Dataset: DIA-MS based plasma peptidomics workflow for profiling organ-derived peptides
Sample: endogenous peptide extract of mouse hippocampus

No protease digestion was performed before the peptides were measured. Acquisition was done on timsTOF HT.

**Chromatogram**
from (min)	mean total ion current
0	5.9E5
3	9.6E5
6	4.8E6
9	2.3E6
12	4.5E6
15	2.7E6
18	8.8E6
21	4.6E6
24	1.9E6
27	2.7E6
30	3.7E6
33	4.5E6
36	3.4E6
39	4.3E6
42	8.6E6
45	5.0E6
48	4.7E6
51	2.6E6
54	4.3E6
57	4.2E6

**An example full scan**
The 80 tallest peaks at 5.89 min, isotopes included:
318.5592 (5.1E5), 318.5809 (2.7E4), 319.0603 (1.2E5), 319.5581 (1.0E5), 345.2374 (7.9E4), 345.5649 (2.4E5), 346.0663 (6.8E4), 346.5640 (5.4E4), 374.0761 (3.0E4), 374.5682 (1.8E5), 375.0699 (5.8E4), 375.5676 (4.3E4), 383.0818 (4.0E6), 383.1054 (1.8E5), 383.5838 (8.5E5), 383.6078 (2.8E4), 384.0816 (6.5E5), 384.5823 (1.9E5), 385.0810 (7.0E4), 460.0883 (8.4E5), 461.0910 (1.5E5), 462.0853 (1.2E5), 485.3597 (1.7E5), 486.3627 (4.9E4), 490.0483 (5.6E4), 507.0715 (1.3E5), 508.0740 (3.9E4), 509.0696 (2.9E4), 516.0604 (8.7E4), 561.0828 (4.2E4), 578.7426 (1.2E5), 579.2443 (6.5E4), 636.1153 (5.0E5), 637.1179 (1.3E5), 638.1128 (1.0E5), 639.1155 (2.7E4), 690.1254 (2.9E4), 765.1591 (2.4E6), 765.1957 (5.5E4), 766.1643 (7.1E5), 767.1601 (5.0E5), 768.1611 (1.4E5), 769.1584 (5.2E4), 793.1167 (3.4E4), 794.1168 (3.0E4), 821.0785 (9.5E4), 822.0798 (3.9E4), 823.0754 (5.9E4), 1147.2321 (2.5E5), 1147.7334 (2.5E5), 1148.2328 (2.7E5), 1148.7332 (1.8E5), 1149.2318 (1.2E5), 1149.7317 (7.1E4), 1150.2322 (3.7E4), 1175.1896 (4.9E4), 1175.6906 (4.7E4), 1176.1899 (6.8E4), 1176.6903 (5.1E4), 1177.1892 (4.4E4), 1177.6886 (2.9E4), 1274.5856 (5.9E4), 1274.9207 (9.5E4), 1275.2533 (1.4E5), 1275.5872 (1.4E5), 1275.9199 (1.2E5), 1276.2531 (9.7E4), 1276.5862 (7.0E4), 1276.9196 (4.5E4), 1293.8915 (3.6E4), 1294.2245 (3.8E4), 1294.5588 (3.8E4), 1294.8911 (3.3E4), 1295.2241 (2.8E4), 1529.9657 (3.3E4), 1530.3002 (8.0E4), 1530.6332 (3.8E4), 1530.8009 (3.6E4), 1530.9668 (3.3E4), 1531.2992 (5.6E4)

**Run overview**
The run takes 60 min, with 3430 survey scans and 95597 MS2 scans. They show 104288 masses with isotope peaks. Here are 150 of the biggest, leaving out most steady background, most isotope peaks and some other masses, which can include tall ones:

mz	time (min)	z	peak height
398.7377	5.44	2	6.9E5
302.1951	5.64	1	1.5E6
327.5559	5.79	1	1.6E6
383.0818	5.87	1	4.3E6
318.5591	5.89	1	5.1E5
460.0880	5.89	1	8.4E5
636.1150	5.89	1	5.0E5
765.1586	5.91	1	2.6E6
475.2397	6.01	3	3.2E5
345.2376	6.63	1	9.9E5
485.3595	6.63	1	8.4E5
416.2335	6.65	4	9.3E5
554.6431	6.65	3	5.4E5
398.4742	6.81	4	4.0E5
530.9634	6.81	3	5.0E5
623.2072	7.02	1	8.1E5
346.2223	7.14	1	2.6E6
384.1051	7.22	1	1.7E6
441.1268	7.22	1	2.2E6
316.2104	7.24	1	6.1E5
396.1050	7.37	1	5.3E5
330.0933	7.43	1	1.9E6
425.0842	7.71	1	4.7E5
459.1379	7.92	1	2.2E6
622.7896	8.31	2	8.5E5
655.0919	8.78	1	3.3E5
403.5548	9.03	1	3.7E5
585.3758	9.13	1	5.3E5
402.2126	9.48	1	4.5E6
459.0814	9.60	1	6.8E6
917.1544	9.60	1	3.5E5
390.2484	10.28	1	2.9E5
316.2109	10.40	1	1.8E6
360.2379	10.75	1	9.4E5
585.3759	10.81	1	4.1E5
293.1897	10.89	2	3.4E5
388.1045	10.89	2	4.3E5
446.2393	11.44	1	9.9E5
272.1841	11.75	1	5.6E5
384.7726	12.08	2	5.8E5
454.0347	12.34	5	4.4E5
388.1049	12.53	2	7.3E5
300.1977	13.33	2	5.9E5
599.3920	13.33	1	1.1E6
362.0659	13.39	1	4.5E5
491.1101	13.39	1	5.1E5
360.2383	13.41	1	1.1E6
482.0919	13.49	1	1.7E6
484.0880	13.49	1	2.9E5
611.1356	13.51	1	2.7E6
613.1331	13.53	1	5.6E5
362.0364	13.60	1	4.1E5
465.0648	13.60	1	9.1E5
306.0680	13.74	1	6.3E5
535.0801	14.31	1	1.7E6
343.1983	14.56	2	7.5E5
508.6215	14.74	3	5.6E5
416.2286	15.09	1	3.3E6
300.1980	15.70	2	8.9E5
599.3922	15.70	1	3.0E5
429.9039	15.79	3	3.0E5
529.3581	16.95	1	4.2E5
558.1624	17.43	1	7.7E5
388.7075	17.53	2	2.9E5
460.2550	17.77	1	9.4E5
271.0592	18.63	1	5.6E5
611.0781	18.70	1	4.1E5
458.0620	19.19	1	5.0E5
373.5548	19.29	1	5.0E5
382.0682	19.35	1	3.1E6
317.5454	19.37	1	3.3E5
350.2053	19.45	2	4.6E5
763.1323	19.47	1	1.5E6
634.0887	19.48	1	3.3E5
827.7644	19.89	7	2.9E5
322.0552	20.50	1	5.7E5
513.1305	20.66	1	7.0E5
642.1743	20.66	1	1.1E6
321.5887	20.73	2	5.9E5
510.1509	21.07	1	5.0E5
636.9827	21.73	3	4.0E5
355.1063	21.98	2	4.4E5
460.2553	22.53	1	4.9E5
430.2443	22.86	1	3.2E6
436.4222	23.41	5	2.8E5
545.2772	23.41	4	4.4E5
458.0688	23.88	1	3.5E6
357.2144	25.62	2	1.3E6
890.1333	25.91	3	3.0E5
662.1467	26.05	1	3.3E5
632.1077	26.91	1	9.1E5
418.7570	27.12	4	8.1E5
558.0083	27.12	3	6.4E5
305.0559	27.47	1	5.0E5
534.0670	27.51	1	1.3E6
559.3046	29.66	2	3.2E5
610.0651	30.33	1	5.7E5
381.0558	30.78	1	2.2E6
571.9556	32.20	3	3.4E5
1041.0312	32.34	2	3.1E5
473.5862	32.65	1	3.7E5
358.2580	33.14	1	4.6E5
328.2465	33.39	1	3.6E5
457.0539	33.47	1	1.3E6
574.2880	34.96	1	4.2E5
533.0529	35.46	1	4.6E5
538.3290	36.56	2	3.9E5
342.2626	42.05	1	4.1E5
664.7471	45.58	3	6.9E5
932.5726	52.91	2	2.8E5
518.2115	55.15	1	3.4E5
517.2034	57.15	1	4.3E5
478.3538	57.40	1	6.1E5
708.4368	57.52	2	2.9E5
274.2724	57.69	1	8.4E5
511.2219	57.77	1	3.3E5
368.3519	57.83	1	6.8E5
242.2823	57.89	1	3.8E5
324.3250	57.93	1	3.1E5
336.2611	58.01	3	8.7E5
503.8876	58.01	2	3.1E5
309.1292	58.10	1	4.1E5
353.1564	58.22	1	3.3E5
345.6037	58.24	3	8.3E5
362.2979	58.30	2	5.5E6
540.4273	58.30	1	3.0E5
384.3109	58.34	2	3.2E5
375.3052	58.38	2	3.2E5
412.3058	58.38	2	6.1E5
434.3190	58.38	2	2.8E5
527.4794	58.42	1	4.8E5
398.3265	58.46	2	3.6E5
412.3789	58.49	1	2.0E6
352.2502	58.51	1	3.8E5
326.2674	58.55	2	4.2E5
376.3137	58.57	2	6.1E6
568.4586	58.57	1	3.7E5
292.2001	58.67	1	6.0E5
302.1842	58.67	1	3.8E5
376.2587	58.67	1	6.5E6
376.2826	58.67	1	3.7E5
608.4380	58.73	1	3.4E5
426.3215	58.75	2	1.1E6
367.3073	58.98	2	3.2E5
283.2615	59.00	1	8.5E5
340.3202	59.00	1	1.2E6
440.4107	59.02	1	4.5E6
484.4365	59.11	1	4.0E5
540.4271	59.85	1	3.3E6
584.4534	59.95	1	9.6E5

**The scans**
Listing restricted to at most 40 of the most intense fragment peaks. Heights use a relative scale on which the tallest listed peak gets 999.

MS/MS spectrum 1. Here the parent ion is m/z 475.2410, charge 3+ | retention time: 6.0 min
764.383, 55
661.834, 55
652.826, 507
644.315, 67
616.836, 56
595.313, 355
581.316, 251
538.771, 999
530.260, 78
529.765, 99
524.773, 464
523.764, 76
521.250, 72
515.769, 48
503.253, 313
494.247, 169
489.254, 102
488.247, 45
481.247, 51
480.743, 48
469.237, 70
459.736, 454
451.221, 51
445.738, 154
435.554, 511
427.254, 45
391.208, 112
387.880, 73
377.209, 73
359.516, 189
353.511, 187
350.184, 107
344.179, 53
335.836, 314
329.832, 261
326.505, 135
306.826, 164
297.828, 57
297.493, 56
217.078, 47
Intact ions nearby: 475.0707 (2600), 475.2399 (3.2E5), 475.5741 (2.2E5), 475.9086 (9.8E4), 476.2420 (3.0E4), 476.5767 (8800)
Marked peaks: 427.25 is b4, 391.21 is b8++, 459.74 is b9++, 503.25 is b10++, 538.77 is b11++, 595.31 is b12++, 652.83 is b13++, 764.38 is b8-NH3, 451.22 is b9-NH3++, 494.25 is b10-H2O++, 529.77 is b11-H2O++, 530.26 is b11-NH3++, 644.32 is b13-NH3++, 469.24 is parent-H2O+++, 521.25 is PGAHSA internal
Peptide: GRGREPGAHSALDT (prob. 0.99)

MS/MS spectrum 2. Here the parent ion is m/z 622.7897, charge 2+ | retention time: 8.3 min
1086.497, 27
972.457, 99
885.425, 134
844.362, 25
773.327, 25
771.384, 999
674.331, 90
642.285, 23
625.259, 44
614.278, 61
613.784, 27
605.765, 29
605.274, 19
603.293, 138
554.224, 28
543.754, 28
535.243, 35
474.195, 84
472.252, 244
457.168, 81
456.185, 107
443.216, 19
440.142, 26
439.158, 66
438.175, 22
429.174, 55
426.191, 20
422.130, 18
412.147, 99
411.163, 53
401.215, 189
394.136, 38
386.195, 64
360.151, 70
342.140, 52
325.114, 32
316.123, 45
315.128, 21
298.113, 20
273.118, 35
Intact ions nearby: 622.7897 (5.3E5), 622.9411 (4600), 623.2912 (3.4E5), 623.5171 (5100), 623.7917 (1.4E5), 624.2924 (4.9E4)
Marked peaks: 401.22 is y3, 472.25 is y4, 603.29 is y5, 674.33 is y6, 771.38 is y7, 386.20 is y7++, 885.43 is y8, 443.22 is y8++, 972.46 is y9, 1086.50 is y10, 543.75 is y10++, 273.12 is b3, 360.15 is b4, 474.20 is b5, 642.29 is b7, 773.33 is b8, 844.36 is b9, 535.24 is y10-NH3++, 342.14 is b4-H2O, 456.19 is b5-H2O, 457.17 is b5-NH3, 554.22 is b6-NH3, 625.26 is b7-NH3, 613.78 is parent-H2O++, 614.28 is parent-NH3++, 298.11 is NSN-H2O internal, 316.12 is NSN internal
Peptide: SANSNPAMAPRE (prob. 0.99)

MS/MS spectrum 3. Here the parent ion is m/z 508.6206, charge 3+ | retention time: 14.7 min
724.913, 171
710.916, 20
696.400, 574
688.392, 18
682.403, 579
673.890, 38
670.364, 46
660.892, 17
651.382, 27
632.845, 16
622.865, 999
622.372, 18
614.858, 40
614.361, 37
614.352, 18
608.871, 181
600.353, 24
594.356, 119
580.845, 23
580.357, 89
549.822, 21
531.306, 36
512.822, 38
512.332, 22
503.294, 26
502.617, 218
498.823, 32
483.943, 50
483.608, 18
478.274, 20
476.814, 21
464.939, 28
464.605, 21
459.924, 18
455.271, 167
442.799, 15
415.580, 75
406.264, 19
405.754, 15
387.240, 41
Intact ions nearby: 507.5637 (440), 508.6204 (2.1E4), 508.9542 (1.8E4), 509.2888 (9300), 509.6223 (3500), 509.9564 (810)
Marked peaks: 670.36 is y12++, 405.75 is b7++, 512.82 is b9++, 594.36 is b10++, 622.87 is b11++, 696.40 is b12++, 724.91 is b13++, 580.36 is b5-NH3, 614.35 is b11-NH3++, 502.62 is parent-H2O+++
Peptide: ALKRQGRTLYGFGG (prob. 0.99)

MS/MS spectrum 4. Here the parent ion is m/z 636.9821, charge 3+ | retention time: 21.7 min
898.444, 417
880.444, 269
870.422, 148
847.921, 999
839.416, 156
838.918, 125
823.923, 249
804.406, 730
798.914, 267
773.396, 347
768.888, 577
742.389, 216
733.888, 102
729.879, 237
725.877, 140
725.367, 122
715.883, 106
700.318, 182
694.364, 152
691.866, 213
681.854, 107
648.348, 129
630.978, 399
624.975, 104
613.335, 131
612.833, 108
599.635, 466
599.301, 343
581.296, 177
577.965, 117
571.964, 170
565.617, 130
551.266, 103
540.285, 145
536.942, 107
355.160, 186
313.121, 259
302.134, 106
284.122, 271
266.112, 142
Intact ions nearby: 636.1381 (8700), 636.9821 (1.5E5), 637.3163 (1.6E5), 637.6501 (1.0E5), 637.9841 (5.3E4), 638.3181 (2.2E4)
Marked peaks: 313.12 is y2, 700.32 is y5, 870.42 is y7, 681.85 is y11++, 725.37 is y12++, 768.89 is y13++, 804.41 is y14++, 847.92 is y15++, 565.62 is y15+++, 898.44 is y16++, 599.30 is y16+++, 302.13 is b3, 798.91 is b15++, 880.44 is b16++, 838.92 is y15-H2O++, 839.42 is y15-NH3++, 284.12 is b3-H2O, 355.16 is b4-H2O, 630.98 is parent-H2O+++, 551.27 is KQMY internal, 599.64 is y16+++ iso1
Peptide: (+42.01)-ATSASSHLNKGIKQMYM (prob. 0.99)

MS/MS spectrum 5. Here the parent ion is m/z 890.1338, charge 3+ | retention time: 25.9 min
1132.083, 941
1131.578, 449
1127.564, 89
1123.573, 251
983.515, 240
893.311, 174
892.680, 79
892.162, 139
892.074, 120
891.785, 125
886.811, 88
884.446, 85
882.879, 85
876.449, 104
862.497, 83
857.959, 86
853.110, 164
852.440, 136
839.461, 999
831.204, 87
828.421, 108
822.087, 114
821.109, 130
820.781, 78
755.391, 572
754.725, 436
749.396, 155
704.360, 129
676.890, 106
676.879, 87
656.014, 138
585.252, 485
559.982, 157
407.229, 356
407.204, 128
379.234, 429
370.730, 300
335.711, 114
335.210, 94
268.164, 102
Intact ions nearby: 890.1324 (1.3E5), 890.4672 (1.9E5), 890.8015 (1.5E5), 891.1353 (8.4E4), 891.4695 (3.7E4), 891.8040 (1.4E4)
Marked peaks: 335.21 is y5++, 370.73 is y6++, 676.88 is y11++, 839.46 is y14++, 1131.58 is y20++, 407.23 is b4, 704.36 is b7, 876.45 is b9, 379.23 is a4, 268.16 is VPA internal, 585.25 is PAEATD internal, 1132.08 is y20++ iso1
Peptide: (-17.03)-QPVVPAEATDPVEQRAQEAPRRQL (prob. 0.90)

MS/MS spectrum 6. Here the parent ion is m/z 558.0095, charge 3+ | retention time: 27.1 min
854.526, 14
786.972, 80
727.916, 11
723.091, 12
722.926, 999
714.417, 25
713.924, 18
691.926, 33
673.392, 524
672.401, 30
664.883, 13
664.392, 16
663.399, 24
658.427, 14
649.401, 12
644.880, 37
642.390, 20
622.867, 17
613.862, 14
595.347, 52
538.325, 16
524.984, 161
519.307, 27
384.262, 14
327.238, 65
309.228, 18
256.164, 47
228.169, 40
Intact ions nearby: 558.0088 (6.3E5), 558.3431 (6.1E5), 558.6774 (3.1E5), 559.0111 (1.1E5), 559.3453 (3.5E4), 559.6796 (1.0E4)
Marked peaks: 658.43 is y6, 538.33 is y10++, 595.35 is y11++, 644.88 is y12++, 673.39 is y13++, 722.93 is y14++, 786.97 is y15++, 524.98 is y15+++, 228.17 is b2, 327.24 is b3, 384.26 is b4, 854.53 is y8-NH3, 664.39 is y13-H2O++, 664.88 is y13-NH3++, 713.92 is y14-H2O++, 714.42 is y14-NH3++, 309.23 is b3-H2O, 256.16 is VGV internal
Peptide: VKVGVNGFGRIGRLVT (prob. 0.90)

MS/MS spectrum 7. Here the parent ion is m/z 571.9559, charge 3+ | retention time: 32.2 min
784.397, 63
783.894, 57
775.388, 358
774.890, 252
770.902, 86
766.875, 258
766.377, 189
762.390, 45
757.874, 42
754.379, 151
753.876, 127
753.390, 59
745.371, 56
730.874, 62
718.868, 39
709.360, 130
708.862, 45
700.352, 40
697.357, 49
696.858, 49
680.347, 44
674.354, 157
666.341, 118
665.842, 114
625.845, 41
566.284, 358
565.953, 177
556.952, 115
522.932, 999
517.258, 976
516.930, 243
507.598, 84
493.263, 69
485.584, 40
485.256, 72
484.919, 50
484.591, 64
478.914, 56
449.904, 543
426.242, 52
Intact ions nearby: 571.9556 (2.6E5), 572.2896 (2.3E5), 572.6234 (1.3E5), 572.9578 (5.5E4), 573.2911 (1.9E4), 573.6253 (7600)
Marked peaks: 770.90 is y12++, 674.35 is b10++, 774.89 is b12++, 762.39 is y12-NH3++, 665.84 is b10-NH3++, 708.86 is b11-H2O++, 709.36 is b11-NH3++, 766.38 is b12-NH3++, 565.95 is parent-H2O+++, 566.28 is parent-NH3+++, 666.34 is b10-NH3++ iso1, 766.88 is b12-NH3++ iso1, 775.39 is b12++ iso1
Peptide: (+42.01)-MNYLRRRLSDSNF (prob. 0.90)

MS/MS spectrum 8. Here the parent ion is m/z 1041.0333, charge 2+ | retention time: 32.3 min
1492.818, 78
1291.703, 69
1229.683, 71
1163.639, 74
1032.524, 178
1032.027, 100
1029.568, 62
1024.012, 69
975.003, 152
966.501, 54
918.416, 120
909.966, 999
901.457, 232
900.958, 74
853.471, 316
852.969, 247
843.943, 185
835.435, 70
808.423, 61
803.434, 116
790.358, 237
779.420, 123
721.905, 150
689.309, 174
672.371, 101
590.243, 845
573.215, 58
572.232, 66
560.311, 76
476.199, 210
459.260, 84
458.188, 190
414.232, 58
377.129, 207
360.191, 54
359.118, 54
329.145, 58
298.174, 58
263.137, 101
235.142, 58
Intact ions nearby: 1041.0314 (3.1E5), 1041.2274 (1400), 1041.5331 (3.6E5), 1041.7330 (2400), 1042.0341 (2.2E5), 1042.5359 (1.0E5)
Marked peaks: 377.13 is y3, 476.20 is y4, 590.24 is y5, 689.31 is y6, 790.36 is y7, 918.42 is y8, 909.97 is y16++, 263.14 is b2, 360.19 is b3, 459.26 is b4, 560.31 is b5, 808.42 is b7, 1163.64 is b10, 1291.70 is b11, 803.43 is b14++, 852.97 is b15++, 975.00 is b17++, 359.12 is y3-H2O, 458.19 is y4-H2O, 572.23 is y5-H2O, 573.22 is y5-NH3, 900.96 is y16-H2O++, 901.46 is y16-NH3++, 235.14 is a2, 1032.03 is parent-H2O++, 1032.52 is parent-NH3++, 298.17 is PVT internal, 329.15 is NVD internal, 414.23 is TVNV internal, 853.47 is b15++ iso1
Peptide: YVPVTTFKNLQTVNVDEN (prob. 0.99)

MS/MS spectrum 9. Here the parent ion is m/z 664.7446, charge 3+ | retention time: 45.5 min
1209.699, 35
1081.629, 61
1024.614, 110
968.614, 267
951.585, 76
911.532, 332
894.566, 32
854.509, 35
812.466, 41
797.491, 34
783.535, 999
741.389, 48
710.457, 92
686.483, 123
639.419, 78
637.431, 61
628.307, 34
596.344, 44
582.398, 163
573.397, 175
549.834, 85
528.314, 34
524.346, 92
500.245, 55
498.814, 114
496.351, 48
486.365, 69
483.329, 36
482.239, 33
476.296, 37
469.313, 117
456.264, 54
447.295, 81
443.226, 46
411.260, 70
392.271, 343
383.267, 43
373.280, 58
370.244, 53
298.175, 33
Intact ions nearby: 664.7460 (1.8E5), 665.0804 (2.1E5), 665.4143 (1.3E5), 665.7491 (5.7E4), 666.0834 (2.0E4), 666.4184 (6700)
Marked peaks: 373.28 is y3, 486.37 is y4, 573.40 is y5, 686.48 is y6, 783.54 is y7, 392.27 is y7++, 968.61 is y9, 370.24 is b4, 469.31 is b5, 582.40 is b6, 639.42 is b7, 710.46 is b8, 797.49 is b9, 854.51 is b10, 911.53 is b11, 456.26 is b11++, 1024.61 is b12, 1081.63 is b13, 1209.70 is b14, 383.27 is y7-H2O++, 894.57 is y8-NH3, 447.30 is y8-H2O++, 951.59 is y9-NH3, 476.30 is y9-NH3++, 596.34 is b14-H2O++, 298.18 is PLS internal, 411.26 is PLSL internal, 524.35 is PLSLL internal, 637.43 is PLSLLL internal
Peptide: AKVAVLGASGGIGQPLSLLLK (prob. 0.99)

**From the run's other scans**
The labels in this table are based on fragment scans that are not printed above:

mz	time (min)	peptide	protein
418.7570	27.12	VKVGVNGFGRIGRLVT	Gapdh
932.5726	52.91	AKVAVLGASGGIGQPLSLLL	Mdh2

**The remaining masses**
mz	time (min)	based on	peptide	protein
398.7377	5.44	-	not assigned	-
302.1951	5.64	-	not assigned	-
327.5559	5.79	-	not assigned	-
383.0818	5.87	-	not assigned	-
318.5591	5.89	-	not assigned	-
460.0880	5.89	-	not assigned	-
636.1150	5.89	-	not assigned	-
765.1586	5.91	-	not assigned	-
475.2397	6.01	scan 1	GRGREPGAHSALDT	Chgb
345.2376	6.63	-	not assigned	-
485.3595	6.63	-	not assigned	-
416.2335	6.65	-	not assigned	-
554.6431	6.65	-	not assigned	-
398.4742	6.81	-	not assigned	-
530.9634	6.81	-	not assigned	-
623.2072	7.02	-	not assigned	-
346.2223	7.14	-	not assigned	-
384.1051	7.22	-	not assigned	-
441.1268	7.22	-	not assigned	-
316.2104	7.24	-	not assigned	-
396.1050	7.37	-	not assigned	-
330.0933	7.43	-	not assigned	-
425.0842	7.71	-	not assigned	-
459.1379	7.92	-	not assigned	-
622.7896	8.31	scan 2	SANSNPAMAPRE	Sst
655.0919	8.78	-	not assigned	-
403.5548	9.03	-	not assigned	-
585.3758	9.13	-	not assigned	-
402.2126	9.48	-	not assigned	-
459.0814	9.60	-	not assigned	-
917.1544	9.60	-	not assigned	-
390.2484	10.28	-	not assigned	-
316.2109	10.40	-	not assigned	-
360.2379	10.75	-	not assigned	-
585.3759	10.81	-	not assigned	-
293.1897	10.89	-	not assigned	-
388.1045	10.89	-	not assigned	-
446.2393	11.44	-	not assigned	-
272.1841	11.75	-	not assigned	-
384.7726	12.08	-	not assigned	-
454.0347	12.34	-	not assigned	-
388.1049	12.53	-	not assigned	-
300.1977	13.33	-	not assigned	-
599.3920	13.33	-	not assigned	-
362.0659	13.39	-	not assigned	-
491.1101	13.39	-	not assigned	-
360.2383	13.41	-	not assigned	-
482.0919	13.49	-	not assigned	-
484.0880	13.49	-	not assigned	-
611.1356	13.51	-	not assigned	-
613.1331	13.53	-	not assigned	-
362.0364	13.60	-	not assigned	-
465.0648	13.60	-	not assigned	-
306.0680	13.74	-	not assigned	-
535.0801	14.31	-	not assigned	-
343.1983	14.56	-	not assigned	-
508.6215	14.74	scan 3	ALKRQGRTLYGFGG	H4c1
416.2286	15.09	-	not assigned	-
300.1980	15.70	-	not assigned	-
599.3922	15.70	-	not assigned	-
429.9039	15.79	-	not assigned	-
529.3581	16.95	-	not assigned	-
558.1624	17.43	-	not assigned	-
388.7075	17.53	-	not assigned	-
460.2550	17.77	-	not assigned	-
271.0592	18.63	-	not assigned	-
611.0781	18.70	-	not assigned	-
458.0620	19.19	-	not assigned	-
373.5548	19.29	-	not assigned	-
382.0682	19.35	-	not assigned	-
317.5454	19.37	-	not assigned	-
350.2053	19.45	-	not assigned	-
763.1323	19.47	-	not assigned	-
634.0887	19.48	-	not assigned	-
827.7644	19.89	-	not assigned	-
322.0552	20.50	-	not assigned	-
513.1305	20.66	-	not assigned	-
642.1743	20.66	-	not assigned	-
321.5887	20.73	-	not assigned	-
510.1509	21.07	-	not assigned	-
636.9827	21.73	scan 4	(+42.01)-ATSASSHLNKGIKQMYM	Glul
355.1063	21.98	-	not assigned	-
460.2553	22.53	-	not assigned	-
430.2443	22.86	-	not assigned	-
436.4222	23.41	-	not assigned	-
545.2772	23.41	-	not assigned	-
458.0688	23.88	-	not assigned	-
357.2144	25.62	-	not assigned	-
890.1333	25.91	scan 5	(-17.03)-QPVVPAEATDPVEQRAQEAPRRQL	Cck
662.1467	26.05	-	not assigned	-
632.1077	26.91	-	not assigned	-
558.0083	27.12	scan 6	VKVGVNGFGRIGRLVT	Gapdh
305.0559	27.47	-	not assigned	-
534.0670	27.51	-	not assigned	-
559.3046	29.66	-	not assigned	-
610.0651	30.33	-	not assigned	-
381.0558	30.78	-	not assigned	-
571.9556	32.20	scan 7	(+42.01)-MNYLRRRLSDSNF	Syn1
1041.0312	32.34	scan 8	YVPVTTFKNLQTVNVDEN	Rpl31
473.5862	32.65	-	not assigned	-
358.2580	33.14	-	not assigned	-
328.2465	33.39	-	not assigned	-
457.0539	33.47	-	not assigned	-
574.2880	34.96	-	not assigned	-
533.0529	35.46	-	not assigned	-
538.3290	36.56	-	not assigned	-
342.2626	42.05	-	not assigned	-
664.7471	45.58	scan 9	AKVAVLGASGGIGQPLSLLLK	Mdh2
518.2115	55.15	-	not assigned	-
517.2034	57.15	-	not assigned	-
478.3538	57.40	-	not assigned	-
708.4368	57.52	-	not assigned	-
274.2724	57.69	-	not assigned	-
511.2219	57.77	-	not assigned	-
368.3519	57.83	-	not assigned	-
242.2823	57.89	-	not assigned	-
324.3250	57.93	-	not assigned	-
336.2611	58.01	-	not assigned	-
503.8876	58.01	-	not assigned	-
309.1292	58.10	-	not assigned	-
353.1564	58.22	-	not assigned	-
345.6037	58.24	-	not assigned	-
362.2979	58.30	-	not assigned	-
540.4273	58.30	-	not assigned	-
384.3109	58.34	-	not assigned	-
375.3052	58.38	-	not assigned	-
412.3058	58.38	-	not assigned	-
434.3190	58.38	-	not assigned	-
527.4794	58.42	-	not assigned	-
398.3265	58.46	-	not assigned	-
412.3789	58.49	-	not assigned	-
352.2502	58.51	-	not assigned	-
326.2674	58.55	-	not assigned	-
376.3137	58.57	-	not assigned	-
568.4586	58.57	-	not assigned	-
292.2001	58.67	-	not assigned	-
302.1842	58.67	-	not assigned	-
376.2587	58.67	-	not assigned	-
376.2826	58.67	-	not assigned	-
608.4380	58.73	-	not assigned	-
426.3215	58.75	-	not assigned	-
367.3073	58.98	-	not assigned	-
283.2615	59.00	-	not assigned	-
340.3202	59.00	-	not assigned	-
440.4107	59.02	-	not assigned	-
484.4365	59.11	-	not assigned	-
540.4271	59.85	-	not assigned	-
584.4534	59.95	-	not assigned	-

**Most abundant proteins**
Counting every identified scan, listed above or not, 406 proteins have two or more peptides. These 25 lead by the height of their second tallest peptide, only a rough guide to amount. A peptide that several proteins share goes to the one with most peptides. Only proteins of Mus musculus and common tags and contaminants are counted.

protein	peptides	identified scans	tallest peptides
Secretogranin-1 (Chgb, P16014)	118	296	5.0E5 3.2E5 2.2E5
Malate dehydrogenase, mitochondrial (Mdh2, P08249)	8	42	6.9E5 2.8E5 2.8E4
Cholecystokinin (Cck, P09240)	47	114	3.0E5 1.1E5 6.8E4
Cytochrome c oxidase subunit 6A1, mitochondrial (Cox6a1, P43024)	11	24	2.5E5 1.0E5 5.3E4
Cytochrome c oxidase subunit 7C, mitochondrial (Cox7c, P17665)	10	39	9.6E4 9.1E4 4.3E4
NADH dehydrogenase [ubiquinone] 1 beta subcomplex subunit 1 (Ndufb1, P0DN34)	2	7	1.2E5 8.5E4
Somatostatin (Sst, P60041)	14	28	8.5E5 8.4E4 9300
Pyruvate kinase PKM (Pkm, P52480)	9	21	1.1E5 8.2E4 2.6E4
Neurosecretory protein VGF (Vgf, Q0VGU4)	42	101	1.9E5 7.5E4 6.4E4
ProSAAS (Pcsk1n, Q9QXV0)	35	81	2.2E5 6.8E4 4.6E4
ATP synthase peripheral stalk subunit OSCP, mitochondrial (Atp5po, Q9DB20)	10	33	1.1E5 6.6E4 1.0E4
Cerebellin-4 (Cbln4, Q8BME9)	5	17	7.8E4 6.3E4 6.1E4
Glyceraldehyde-3-phosphate dehydrogenase (Gapdh, P16858)	11	30	8.1E5 6.1E4 1.3E4
Histone H2A type 1-B (H2ac4, C0HKE1) (or a close relative)	12	29	1.9E5 6.1E4 2.8E4
Histone H4 (H4c1, P62806)	5	8	5.6E5 5.0E4 4600
Chromogranin-A (Chga, P26339)	10	31	7.5E4 4.9E4 4.8E4
Secretogranin-2 (Scg2, Q03517)	32	64	9.6E4 4.6E4 4.0E4
Proenkephalin-A (Penk, P22005)	16	41	1.5E5 4.6E4 2.7E4
Cytochrome b-c1 complex subunit 9 (Uqcr10, Q8R1I1)	2	9	5.5E4 4.6E4
Large ribosomal subunit protein eL6 (Rpl6, P47911)	3	23	1.3E5 4.5E4 2.5E4
Cerebellin-1 (Cbln1, Q9R171)	5	16	1.2E5 4.1E4 3.6E4
Glucose-6-phosphate isomerase (Gpi, P06745)	7	11	2.1E5 4.1E4 3.8E4
Cytochrome c1, heme protein, mitochondrial (Cyc1, Q9D0M3)	2	14	1.0E5 4.0E4
Synapsin-1 (Syn1, O88935)	2	3	3.4E5 3.9E4
Proenkephalin-B (Pdyn, O35417)	5	14	5.5E4 3.8E4 2.1E4